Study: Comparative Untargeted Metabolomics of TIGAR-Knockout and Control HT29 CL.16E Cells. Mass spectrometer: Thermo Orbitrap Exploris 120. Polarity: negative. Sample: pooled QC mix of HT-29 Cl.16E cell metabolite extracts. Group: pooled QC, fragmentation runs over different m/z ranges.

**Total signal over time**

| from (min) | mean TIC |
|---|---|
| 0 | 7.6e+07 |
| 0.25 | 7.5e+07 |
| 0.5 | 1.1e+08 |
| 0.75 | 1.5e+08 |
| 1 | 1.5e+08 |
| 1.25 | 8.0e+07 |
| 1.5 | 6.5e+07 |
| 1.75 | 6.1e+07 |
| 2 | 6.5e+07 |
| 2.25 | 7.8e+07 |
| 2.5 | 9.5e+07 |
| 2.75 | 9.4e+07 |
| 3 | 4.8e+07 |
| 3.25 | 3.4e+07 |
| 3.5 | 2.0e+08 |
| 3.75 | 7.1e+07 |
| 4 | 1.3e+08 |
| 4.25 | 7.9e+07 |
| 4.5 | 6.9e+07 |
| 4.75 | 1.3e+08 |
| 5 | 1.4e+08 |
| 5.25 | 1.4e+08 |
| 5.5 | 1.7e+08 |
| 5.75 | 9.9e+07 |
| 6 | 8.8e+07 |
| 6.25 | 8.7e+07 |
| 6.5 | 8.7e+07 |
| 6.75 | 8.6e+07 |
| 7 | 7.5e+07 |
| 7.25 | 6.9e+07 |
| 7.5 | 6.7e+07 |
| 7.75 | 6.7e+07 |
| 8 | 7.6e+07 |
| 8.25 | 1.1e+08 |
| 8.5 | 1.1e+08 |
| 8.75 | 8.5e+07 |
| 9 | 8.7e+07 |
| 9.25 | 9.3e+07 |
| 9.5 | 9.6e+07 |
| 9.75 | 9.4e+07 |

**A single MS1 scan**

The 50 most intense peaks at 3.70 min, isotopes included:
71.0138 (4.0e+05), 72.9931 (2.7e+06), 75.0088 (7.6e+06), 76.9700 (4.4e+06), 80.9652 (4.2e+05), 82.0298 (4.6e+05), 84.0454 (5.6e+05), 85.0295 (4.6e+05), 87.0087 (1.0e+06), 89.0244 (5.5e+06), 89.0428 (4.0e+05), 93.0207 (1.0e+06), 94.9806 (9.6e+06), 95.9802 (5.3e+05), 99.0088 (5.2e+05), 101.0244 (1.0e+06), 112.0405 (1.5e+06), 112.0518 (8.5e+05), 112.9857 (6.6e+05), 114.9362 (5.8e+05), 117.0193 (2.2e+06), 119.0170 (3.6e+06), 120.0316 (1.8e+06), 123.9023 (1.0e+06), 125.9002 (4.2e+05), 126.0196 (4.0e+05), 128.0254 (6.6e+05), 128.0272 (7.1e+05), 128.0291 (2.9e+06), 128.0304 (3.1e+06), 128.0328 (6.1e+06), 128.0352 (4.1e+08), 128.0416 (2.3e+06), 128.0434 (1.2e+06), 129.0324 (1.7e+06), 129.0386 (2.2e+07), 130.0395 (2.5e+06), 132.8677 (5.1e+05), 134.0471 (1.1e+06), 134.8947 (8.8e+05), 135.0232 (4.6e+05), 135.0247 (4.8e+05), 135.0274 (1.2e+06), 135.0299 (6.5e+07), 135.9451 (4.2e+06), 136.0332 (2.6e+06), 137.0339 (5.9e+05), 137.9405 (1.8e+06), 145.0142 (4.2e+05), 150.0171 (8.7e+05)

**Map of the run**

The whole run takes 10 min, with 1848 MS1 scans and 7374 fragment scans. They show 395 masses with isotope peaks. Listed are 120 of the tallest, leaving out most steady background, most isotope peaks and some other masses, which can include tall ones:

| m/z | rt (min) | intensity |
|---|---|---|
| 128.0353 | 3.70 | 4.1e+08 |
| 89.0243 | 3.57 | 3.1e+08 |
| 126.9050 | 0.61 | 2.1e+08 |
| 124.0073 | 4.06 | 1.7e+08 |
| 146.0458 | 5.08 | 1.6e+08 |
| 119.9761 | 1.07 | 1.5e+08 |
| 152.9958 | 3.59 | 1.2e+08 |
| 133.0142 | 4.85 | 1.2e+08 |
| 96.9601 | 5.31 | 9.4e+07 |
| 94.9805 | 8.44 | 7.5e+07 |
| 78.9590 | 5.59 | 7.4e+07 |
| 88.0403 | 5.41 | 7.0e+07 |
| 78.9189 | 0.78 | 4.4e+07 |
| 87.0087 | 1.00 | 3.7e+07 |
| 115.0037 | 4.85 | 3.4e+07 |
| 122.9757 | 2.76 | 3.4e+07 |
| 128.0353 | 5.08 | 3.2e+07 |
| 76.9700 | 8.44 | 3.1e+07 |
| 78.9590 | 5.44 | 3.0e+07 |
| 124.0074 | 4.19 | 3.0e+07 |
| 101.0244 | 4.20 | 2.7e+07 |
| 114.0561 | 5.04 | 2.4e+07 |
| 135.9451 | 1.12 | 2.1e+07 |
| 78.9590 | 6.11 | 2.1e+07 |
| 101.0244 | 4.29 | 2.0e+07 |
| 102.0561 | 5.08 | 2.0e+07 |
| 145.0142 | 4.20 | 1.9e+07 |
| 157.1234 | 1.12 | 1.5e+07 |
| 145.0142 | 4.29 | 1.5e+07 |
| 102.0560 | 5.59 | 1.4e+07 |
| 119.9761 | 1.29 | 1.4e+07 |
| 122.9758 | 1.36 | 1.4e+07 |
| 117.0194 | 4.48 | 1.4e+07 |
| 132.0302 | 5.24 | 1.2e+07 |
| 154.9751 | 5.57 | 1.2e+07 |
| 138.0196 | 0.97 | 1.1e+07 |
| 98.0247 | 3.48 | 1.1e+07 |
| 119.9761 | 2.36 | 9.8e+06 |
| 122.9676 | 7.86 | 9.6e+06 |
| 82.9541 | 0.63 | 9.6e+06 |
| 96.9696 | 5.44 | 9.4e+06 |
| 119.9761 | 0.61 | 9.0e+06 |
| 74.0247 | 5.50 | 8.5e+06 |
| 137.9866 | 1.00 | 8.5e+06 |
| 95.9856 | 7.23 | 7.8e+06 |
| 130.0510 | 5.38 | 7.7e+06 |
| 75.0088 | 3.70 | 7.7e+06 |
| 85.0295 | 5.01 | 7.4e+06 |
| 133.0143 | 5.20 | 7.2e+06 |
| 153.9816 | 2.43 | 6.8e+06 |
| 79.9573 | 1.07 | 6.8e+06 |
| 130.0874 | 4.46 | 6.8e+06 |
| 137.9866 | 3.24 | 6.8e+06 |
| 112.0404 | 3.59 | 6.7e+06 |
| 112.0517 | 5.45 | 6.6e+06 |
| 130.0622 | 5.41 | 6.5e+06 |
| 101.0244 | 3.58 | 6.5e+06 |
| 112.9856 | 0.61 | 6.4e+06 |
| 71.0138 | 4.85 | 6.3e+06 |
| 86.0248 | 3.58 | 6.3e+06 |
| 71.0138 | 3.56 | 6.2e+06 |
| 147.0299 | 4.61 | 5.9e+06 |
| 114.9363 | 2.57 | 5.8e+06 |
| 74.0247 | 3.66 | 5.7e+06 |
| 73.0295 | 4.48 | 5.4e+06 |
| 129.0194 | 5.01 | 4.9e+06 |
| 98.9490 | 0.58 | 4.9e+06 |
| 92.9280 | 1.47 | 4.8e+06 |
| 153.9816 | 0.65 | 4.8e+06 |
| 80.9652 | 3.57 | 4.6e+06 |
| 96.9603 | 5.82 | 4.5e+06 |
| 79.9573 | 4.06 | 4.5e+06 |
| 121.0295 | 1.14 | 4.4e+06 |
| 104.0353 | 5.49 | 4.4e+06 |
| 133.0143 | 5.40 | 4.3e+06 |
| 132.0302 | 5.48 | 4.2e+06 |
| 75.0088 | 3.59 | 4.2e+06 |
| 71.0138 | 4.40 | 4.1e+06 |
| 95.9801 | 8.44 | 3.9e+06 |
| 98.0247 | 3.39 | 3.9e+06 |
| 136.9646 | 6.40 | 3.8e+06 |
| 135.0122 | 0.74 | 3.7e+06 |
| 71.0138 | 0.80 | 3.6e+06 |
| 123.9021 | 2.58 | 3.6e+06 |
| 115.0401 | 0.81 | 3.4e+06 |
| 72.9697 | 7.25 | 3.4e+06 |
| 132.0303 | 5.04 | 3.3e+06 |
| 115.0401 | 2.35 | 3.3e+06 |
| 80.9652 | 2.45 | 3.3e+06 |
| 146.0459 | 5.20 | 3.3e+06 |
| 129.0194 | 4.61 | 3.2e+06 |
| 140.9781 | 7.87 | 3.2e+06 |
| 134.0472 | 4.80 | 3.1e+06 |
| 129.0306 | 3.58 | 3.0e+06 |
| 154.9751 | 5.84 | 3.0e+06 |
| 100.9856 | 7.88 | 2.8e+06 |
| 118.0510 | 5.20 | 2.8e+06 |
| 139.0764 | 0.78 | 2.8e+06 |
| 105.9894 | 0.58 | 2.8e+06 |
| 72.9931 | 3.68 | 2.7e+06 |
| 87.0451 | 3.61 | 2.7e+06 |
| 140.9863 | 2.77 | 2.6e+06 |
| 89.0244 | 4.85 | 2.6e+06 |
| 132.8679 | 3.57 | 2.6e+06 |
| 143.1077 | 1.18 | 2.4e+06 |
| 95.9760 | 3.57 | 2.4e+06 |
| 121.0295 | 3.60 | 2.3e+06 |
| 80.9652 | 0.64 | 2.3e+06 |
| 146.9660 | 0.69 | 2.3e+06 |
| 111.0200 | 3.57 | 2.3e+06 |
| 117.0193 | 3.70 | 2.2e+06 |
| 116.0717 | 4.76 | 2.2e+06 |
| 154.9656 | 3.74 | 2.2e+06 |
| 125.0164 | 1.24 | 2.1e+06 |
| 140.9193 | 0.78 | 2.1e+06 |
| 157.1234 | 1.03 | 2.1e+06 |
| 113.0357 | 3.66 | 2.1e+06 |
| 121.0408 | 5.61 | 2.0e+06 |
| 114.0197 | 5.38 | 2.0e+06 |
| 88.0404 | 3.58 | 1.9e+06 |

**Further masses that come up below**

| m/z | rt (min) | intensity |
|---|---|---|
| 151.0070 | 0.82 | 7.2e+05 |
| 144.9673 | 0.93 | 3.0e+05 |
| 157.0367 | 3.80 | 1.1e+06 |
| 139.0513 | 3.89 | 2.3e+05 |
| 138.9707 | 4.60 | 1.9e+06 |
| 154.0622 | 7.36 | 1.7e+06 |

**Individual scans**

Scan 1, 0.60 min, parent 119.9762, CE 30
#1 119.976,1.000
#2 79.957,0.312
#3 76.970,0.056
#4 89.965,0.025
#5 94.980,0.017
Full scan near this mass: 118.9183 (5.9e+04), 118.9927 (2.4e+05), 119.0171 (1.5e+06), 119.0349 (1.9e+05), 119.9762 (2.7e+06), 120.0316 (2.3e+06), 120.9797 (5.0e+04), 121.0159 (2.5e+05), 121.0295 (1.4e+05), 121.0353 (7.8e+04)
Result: Ion C2H2NO3S-, likely [M-H]- of C2H3NO3S; structure open. Estimated probability 0.97.
Candidates for C2H3NO3S [M-H]-, with the chance of each:
  cyanomethanesulfonic acid, N#CCS(=O)(=O)O (27%)
  1H-azirine-2-sulfonic acid, O=S(=O)(O)C1=CN1 (3%)
  none of these (70%)
Fragment ions:
  m/z 76.970 CHO2S- loss of HNCO
  m/z 89.965 CNO2S- loss of CH2O
  m/z 119.976 precursor

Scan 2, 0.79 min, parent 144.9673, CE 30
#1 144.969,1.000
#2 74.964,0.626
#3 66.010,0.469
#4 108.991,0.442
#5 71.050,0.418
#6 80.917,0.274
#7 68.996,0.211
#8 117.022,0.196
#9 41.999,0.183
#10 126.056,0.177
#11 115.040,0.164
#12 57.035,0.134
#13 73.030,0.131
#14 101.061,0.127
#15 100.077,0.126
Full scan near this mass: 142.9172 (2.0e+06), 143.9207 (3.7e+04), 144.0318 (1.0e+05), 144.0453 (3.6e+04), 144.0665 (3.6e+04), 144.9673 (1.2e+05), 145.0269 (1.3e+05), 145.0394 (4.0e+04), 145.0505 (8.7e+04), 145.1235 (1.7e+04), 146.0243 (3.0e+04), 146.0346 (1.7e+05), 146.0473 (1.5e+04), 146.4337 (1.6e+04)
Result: Tentatively 3-chloro-1,1,1-trifluoropropan-2-one, O=C(CCl)C(F)(F)F (C3H2ClF3O, [M-H]-). The spectrum may be mixed.

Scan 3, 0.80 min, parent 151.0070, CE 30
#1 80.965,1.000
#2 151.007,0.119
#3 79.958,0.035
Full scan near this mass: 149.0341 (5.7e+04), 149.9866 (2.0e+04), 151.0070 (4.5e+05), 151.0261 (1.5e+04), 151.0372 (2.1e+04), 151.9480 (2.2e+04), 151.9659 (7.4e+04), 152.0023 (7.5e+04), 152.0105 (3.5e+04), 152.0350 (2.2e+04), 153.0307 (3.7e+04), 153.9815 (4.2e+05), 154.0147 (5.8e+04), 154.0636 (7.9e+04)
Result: Likely 3-oxobutane-1-sulfonic acid, CC(=O)CCS(=O)(=O)O (C4H8O4S, [M-H]-). Estimated probability 0.76. Class: Organic sulfonic acids and derivatives.
Candidates for C4H8O4S [M-H]-, with the chance of each:
  3-oxobutane-1-sulfonic acid, CC(=O)CCS(=O)(=O)O (76%)
  none of these (24%)
Fragment ions:
  m/z 80.965 HO3S- loss of C4H6O
  m/z 151.007 precursor

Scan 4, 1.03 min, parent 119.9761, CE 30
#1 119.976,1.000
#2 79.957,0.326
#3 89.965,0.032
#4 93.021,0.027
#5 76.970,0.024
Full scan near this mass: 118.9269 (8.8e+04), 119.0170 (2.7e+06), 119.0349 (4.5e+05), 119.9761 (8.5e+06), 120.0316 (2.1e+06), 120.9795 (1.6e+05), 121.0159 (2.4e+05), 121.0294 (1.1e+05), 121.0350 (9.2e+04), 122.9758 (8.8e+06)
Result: Ion C2H2NO3S-, likely [M-H]- of C2H3NO3S; structure open. Estimated probability 0.99.
Candidates for C2H3NO3S [M-H]-, with the chance of each:
  cyanomethanesulfonic acid, N#CCS(=O)(=O)O (31%)
  1H-azirine-2-sulfonic acid, O=S(=O)(O)C1=CN1 (3%)
  none of these (66%)
Fragment ions:
  m/z 76.970 CHO2S- loss of HNCO
  m/z 89.965 CNO2S- loss of CH2O
  m/z 119.976 precursor

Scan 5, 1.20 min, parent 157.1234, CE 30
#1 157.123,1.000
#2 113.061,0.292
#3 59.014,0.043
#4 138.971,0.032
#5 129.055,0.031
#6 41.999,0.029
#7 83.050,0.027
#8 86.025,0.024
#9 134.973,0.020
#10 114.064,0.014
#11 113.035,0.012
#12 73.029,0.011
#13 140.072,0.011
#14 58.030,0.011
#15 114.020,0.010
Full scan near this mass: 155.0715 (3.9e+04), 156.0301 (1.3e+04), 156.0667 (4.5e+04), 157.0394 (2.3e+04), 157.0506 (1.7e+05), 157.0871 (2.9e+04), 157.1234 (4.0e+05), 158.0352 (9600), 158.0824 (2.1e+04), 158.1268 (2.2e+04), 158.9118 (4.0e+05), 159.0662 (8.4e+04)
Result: Ion C9H17O2-, likely [M-H]- of C9H18O2; structure open. Estimated probability 0.98.
Fragment ions:
  m/z 59.014 C2H3O2- loss of C7H14
  m/z 83.050 C5H7O- loss of C4H10O
  m/z 113.061 C6H9O2- loss of C3H8
  m/z 157.123 precursor

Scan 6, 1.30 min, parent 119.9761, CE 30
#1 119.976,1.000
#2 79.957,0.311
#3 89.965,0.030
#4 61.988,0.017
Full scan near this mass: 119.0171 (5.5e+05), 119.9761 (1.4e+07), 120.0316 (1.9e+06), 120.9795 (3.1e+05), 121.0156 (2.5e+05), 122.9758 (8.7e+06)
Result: Ion C2H2NO3S-, likely [M-H]- of C2H3NO3S; structure open. Estimated probability 0.99.
Candidates for C2H3NO3S [M-H]-, with the chance of each:
  cyanomethanesulfonic acid, N#CCS(=O)(=O)O (31%)
  1H-azirine-2-sulfonic acid, O=S(=O)(O)C1=CN1 (3%)
  none of these (66%)
Fragment ions:
  m/z 89.965 CNO2S- loss of CH2O
  m/z 119.976 precursor

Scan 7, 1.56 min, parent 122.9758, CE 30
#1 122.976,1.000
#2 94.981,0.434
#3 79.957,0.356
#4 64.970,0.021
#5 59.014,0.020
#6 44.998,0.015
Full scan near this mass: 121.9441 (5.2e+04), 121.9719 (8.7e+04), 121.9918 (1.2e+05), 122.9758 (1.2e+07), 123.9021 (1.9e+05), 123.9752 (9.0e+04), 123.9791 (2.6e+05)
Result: Ion C2H3O4S-, likely [M-H]- of C2H4O4S; structure open. Estimated probability 0.98.
Candidates for C2H4O4S [M-H]-, with the chance of each:
  Sulfoacetaldehyde, O=CCS(=O)(=O)O (48%)
  oxirane-2-sulfonic acid, O=S(=O)(O)C1CO1 (4%)
  none of these (48%)
Fragment ions:
  m/z 59.014 C2H3O2- loss of O2S
  m/z 64.970 HO2S- loss of C2H2O2
  m/z 94.981 CH3O3S- loss of CO
  m/z 122.976 precursor

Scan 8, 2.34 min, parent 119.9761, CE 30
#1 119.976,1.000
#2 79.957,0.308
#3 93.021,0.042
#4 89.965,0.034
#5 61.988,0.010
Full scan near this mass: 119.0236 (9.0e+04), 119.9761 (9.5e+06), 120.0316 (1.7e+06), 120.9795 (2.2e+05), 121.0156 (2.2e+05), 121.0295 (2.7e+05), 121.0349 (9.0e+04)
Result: Ion C2H2NO3S-, likely [M-H]- of C2H3NO3S; structure open. Estimated probability 0.99.
Candidates for C2H3NO3S [M-H]-, with the chance of each:
  cyanomethanesulfonic acid, N#CCS(=O)(=O)O (28%)
  1H-azirine-2-sulfonic acid, O=S(=O)(O)C1=CN1 (3%)
  none of these (69%)
Fragment ions:
  m/z 89.965 CNO2S- loss of CH2O
  m/z 119.976 precursor

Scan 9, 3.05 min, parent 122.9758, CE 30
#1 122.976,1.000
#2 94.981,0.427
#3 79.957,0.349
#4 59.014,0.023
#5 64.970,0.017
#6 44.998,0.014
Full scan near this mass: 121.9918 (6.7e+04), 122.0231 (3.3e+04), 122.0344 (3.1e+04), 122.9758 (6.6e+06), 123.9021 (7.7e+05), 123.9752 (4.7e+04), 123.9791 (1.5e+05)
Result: Ion C2H3O4S-, likely [M-H]- of C2H4O4S; structure open. Estimated probability 0.98. Class: Organic sulfonic acids and derivatives.
Candidates for C2H4O4S [M-H]-, with the chance of each:
  Sulfoacetaldehyde, O=CCS(=O)(=O)O (48%)
  oxirane-2-sulfonic acid, O=S(=O)(O)C1CO1 (4%)
  none of these (48%)
Fragment ions:
  m/z 59.014 C2H3O2- loss of O2S
  m/z 94.981 CH3O3S- loss of CO
  m/z 122.976 precursor

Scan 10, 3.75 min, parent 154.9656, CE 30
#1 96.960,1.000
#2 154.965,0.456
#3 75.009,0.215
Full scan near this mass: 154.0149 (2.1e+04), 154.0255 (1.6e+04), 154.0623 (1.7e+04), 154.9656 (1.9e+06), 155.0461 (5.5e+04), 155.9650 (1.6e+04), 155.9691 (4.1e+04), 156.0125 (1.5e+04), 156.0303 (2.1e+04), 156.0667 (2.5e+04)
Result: Tentatively 2-(sulfooxy)acetic acid, O=C(O)COS(=O)(=O)O (C2H4O6S, [M-H]-). Estimated probability 0.57. Class: Organic sulfuric acids and derivatives.
Candidates for C2H4O6S [M-H]-, with the chance of each:
  2-(sulfooxy)acetic acid, O=C(O)COS(=O)(=O)O (57%)
  none of these (43%)
Fragment ions:
  m/z 75.009 C2H3O3- loss of SO3
  m/z 96.960 HO4S- loss of C2H2O2
  m/z 154.965 precursor

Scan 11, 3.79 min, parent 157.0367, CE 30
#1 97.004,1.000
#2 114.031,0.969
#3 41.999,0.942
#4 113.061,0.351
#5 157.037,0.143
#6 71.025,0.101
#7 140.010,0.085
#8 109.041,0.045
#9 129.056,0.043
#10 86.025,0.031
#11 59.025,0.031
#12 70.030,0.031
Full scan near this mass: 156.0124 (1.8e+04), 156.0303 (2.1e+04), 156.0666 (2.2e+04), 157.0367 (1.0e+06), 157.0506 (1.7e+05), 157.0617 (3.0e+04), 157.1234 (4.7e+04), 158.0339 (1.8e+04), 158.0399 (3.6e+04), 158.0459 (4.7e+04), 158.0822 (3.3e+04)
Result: Level 2: Allantoin | C4H6N4O3 | [M-H]- | NC(=O)NC1NC(=O)NC1=O.
Fragment ions:
  m/z 41.999 CNO- cyanate
  m/z 71.025 C2H3N2O- loss of C2H2N2O2
  m/z 97.004 C3HN2O2- loss of CH4N2O
  m/z 114.031 C3H4N3O2- loss of HNCO
  m/z 140.010 C4H2N3O3- loss of NH3
  m/z 157.037 precursor

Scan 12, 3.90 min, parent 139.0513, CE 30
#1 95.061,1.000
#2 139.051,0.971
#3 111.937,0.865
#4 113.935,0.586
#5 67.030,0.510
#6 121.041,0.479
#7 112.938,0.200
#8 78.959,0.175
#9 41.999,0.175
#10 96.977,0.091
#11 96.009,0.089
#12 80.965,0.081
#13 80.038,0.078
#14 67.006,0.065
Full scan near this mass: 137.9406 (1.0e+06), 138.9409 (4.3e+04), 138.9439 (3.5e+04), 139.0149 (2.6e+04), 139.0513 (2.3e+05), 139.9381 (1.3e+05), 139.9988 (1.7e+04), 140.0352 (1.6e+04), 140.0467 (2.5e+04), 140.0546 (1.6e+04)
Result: Likely imidazole propionate, O=C(O)CCc1c[nH]cn1 (C6H8N2O2, [M-H]-). Estimated probability 0.87.
Candidates for C6H8N2O2 [M-H]-, with the chance of each:
  imidazole propionate, O=C(O)CCc1c[nH]cn1 (87%)
  none of these (13%)
Fragment ions:
  m/z 41.999 CNO- loss of C5H7NO
  m/z 67.030 C3H3N2- loss of C3H4O2
  m/z 95.061 C5H7N2- loss of CO2
  m/z 96.009 C4H2NO2- loss of C2H5N
  m/z 121.041 C6H5N2O- loss of H2O
  m/z 139.051 precursor

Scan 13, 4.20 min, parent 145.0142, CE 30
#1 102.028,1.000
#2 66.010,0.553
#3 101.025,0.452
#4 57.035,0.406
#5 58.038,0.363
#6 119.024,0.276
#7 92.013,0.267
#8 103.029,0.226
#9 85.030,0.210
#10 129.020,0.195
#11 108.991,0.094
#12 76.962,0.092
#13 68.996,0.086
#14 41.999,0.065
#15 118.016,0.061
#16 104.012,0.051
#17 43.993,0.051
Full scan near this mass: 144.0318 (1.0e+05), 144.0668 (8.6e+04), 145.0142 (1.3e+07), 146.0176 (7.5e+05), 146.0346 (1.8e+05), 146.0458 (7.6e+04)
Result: Ion C5H5O5-, likely [M-H]- of C5H6O5; structure open.

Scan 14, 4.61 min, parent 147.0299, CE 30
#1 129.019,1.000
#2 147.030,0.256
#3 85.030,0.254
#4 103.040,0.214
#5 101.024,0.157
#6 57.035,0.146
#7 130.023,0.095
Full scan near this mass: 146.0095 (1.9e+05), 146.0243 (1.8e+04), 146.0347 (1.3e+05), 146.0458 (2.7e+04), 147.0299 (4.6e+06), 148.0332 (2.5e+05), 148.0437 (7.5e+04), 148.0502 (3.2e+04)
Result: [M-H]-, C5H8O5, OC(=O)C(O)CCC(=O)O, 2-Hydroxyglutaric acid [level 2] The isomer 3-Hydroxyglutaric acid (O=C(O)CC(O)CC(=O)O) fits about as well.
Fragment ions:
  m/z 57.035 C3H5O- loss of C2H2O4
  m/z 85.030 C4H5O2- loss of CH2O3
  m/z 101.024 C4H5O3- loss of CH2O2
  m/z 103.040 C4H7O3- loss of CO2
  m/z 129.019 C5H5O4- loss of H2O
  m/z 147.030 precursor

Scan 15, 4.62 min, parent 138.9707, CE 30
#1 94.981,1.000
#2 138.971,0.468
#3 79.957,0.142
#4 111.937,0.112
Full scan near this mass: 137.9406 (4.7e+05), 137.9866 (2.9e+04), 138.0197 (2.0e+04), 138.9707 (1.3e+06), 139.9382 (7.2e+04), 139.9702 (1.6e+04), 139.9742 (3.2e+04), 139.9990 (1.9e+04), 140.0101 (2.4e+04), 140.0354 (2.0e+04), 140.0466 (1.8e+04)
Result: Likely Sulfoacetic acid, O=C(O)CS(=O)(=O)O (C2H4O5S, [M-H]-). Estimated probability 0.79.
Candidates for C2H4O5S [M-H]-, with the chance of each:
  Sulfoacetic acid, O=C(O)CS(=O)(=O)O (79%)
  none of these (21%)
Fragment ions:
  m/z 94.981 CH3O3S- loss of CO2
  m/z 138.971 precursor

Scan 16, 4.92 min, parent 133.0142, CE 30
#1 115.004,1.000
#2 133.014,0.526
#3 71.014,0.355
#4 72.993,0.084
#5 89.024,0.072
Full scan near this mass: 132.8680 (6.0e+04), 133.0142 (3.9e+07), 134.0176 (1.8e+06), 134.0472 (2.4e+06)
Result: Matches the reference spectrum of Malic acid. Formula C4H6O5, ion [M-H]-, structure O=C(O)C(O)CC(=O)O.
Fragment ions:
  m/z 71.014 C3H3O2- loss of CH2O3
  m/z 72.993 C2HO3- loss of C2H4O2
  m/z 89.024 C3H5O3- loss of CO2
  m/z 115.004 C4H3O4- loss of H2O
  m/z 133.014 precursor

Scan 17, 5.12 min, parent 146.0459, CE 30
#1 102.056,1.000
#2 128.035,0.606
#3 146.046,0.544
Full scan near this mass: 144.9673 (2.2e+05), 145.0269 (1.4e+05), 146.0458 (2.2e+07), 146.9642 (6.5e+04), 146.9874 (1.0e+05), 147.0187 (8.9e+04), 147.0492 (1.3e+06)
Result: Best structure, with high confidence: glutamic acid, NC(CCC(=O)O)C(=O)O (C5H9NO4, [M-H]-). Estimated probability 0.96.
Candidates for C5H9NO4 [M-H]-, with the chance of each:
  glutamic acid, NC(CCC(=O)O)C(=O)O (96%)
  none of these (4%)
Fragment ions:
  m/z 102.056 C4H8NO2- loss of CO2
  m/z 128.035 C5H6NO3- loss of H2O
  m/z 146.046 precursor

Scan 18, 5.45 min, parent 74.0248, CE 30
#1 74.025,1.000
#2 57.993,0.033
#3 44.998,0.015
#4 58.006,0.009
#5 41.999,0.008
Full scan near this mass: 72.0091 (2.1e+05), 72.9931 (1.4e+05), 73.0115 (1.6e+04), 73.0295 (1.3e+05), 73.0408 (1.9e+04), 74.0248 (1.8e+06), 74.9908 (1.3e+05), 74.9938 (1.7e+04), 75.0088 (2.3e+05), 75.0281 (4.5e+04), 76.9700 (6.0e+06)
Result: Ion C2H4NO2-, likely [M-H]- of C2H5NO2; structure open. Estimated probability 0.99. Class: Carboxylic acids and derivatives.
Candidates for C2H5NO2 [M-H]-, with the chance of each:
  Acetohydroxamic acid, CC(=O)NO (42%)
  Glycine, NCC(=O)O (5%)
  none of these (53%)
Fragment ions:
  m/z 41.999 CNO- loss of CH4O
  m/z 44.998 CHO2- loss of CH3N
  m/z 57.993 CNO2- loss of CH4
  m/z 74.025 precursor

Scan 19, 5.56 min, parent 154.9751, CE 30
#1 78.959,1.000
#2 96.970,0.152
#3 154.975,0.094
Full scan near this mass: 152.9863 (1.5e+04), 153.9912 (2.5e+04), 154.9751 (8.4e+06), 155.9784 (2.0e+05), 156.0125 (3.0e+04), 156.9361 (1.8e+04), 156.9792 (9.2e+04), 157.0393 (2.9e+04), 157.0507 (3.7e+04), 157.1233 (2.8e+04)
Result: Likely 2-Phosphoglycolic Acid, O=C(O)COP(=O)(O)O (C2H5O6P, [M-H]-). Estimated probability 0.82. Class: Organic phosphoric acids and derivatives.
Candidates for C2H5O6P [M-H]-, with the chance of each:
  2-Phosphoglycolic Acid, O=C(O)COP(=O)(O)O (82%)
  none of these (18%)
Fragment ions:
  m/z 78.959 O3P- metaphosphate
  m/z 96.970 H2O4P- dihydrogen phosphate
  m/z 154.975 precursor

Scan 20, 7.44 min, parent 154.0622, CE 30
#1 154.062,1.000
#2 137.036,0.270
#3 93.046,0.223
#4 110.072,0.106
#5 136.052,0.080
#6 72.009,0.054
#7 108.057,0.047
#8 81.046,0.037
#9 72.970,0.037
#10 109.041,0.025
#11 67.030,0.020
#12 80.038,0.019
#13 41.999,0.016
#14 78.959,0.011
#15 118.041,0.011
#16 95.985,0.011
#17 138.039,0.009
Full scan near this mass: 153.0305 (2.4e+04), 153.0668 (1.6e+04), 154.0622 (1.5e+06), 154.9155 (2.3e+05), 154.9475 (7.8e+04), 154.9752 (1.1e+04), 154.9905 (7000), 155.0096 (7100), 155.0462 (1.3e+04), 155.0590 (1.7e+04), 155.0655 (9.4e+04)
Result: Putatively histidine (C6H9N3O2, [M-H]-): NC(Cc1c[nH]cn1)C(=O)O.
Fragment ions:
  m/z 41.999 CNO- loss of C5H8N2O
  m/z 67.030 C3H3N2- loss of C3H5NO2
  m/z 72.009 C2H2NO2- loss of C4H6N2
  m/z 81.046 C4H5N2- from *Cc1c[nH]cn1
  m/z 93.046 C5H5N2- loss of CH3NO2
  m/z 108.057 C5H6N3- loss of CH2O2
  m/z 109.041 C5H5N2O- loss of CH3NO
  m/z 110.072 C5H8N3- loss of CO2
  m/z 136.052 C6H6N3O- loss of H2O
  m/z 137.036 C6H5N2O2- loss of NH3
  m/z 154.062 precursor

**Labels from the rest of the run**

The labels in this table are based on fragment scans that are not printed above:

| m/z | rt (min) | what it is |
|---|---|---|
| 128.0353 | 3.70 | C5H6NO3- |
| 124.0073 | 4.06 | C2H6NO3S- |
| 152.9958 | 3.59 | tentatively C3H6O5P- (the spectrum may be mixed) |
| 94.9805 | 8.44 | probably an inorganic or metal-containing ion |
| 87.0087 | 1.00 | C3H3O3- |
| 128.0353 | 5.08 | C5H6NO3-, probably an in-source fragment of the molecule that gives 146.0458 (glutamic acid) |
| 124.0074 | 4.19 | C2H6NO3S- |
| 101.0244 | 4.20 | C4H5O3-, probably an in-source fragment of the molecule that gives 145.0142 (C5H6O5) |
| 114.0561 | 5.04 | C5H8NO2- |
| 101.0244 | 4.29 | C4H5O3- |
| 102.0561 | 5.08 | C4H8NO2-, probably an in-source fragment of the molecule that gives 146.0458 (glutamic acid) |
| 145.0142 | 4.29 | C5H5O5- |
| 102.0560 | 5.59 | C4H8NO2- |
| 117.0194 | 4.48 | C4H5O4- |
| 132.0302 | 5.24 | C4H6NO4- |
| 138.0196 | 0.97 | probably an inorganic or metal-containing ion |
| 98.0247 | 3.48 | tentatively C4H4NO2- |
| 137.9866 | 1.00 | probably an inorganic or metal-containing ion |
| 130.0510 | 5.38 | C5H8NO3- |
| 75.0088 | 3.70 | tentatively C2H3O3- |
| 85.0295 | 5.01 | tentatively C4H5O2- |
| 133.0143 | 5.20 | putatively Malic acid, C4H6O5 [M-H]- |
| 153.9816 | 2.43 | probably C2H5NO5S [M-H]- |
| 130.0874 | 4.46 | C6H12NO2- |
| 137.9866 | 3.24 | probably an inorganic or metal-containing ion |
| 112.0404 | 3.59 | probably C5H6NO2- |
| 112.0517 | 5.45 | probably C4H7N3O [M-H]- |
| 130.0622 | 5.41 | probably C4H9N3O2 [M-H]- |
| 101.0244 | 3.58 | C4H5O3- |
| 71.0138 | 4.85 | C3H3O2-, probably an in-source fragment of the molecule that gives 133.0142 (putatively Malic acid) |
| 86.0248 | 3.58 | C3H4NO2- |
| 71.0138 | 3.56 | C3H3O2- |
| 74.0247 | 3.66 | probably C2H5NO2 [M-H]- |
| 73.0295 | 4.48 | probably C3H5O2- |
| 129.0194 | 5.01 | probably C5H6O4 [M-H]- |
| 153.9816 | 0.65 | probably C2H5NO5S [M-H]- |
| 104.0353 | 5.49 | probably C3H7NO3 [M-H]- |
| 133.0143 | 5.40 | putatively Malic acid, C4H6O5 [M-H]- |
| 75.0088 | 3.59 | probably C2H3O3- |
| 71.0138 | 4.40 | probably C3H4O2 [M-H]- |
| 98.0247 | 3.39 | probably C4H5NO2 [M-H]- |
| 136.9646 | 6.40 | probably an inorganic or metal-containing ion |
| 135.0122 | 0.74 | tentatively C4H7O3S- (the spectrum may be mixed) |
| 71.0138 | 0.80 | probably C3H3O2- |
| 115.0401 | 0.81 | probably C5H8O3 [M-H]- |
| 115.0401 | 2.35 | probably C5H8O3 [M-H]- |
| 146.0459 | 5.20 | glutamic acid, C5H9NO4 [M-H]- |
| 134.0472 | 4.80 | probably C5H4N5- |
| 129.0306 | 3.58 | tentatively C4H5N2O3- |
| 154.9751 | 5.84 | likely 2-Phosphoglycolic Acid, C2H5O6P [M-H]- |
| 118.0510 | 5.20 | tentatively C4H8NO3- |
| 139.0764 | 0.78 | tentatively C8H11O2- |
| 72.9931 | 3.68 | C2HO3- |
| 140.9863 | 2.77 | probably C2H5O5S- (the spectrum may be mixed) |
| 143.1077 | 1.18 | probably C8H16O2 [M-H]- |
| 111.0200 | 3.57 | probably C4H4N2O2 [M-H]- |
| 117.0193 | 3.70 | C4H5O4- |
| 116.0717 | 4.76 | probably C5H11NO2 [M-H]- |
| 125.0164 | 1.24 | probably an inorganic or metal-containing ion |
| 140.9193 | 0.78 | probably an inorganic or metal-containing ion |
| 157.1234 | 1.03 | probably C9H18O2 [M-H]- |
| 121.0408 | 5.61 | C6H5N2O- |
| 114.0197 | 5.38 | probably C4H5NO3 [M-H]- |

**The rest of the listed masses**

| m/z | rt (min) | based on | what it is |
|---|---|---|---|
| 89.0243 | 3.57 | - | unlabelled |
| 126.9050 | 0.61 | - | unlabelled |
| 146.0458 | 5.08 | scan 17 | glutamic acid, C5H9NO4 [M-H]- |
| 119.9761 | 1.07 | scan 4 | probably C2H3NO3S [M-H]- |
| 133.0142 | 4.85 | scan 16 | putatively Malic acid, C4H6O5 [M-H]- |
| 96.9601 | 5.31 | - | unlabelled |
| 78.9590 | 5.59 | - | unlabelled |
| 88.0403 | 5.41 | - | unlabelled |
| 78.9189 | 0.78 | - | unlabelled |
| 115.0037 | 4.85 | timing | probably [M-H-H2O]- of the molecule that gives 133.0142 (putatively Malic acid) |
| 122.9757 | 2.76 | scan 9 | probably C2H4O4S [M-H]- |
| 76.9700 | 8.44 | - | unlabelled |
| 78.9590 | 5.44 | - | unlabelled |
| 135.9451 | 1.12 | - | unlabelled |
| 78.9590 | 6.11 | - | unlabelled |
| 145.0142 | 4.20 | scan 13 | probably C5H6O5 [M-H]- |
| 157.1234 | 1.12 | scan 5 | probably C9H18O2 [M-H]- |
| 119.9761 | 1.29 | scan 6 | probably C2H3NO3S [M-H]- |
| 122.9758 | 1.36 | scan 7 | probably C2H4O4S [M-H]- |
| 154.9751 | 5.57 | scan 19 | likely 2-Phosphoglycolic Acid, C2H5O6P [M-H]- |
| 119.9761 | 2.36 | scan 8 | probably C2H3NO3S [M-H]- |
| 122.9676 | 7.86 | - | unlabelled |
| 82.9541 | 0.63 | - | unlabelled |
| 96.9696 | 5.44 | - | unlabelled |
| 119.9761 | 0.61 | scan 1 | probably C2H3NO3S [M-H]- |
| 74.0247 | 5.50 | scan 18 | probably C2H5NO2 [M-H]- |
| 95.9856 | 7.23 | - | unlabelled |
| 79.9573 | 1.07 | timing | probably an in-source fragment of the molecule that gives 119.9761 (C2H3NO3S) |
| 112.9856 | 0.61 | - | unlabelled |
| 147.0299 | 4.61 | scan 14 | putatively 2-Hydroxyglutaric acid or an isomer, C5H8O5 [M-H]- |
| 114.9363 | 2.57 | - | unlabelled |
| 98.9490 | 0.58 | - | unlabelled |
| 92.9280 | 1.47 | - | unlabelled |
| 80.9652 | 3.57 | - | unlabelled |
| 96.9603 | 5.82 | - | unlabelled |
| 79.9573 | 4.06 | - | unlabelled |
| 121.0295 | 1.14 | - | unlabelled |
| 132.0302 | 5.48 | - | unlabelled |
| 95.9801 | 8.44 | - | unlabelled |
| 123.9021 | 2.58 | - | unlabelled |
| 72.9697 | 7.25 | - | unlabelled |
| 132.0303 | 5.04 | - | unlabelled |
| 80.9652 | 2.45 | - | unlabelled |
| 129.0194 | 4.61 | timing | probably [M-H-H2O]- of the molecule that gives 147.0299 (putatively 2-Hydroxyglutaric acid or an isomer) |
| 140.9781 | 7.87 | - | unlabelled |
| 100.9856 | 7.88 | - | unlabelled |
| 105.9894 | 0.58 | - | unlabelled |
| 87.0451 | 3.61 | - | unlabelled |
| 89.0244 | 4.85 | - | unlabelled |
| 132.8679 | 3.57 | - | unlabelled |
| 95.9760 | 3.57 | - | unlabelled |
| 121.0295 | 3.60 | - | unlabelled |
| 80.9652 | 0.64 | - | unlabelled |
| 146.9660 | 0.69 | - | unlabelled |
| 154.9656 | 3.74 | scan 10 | tentatively 2-(sulfooxy)acetic acid, C2H4O6S [M-H]- |
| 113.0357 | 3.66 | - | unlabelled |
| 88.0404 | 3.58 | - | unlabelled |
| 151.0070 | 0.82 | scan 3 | likely 3-oxobutane-1-sulfonic acid, C4H8O4S [M-H]- |
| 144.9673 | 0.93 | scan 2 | tentatively 3-chloro-1,1,1-trifluoropropan-2-one, C3H2ClF3O [M-H]- (the spectrum may be mixed) |
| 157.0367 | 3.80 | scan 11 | putatively Allantoin, C4H6N4O3 [M-H]- |
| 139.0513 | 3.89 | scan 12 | likely imidazole propionate, C6H8N2O2 [M-H]- |
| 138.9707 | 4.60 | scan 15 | likely Sulfoacetic acid, C2H4O5S [M-H]- |
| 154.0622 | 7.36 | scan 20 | putatively histidine, C6H9N3O2 [M-H]- |

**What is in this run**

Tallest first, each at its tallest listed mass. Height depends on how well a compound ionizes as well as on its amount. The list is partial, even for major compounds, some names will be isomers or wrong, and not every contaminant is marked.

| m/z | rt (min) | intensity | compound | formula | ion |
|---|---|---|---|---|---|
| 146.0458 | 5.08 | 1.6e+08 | glutamic acid | C5H9NO4 | [M-H]- |
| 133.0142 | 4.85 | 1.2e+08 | putatively Malic acid | C4H6O5 | [M-H]- |
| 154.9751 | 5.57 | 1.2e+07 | likely 2-Phosphoglycolic Acid | C2H5O6P | [M-H]- |
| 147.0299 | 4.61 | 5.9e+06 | putatively 2-Hydroxyglutaric acid or an isomer | C5H8O5 | [M-H]- |
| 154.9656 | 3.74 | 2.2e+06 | tentatively 2-(sulfooxy)acetic acid | C2H4O6S | [M-H]- |
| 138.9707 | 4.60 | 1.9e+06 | likely Sulfoacetic acid | C2H4O5S | [M-H]- |
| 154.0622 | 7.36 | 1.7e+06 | putatively histidine | C6H9N3O2 | [M-H]- |
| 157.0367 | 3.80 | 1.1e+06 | putatively Allantoin | C4H6N4O3 | [M-H]- |
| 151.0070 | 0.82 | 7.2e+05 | likely 3-oxobutane-1-sulfonic acid | C4H8O4S | [M-H]- |
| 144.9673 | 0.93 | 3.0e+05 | tentatively 3-chloro-1,1,1-trifluoropropan-2-one (the spectrum may be mixed) | C3H2ClF3O | [M-H]- |
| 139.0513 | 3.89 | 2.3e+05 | likely imidazole propionate | C6H8N2O2 | [M-H]- |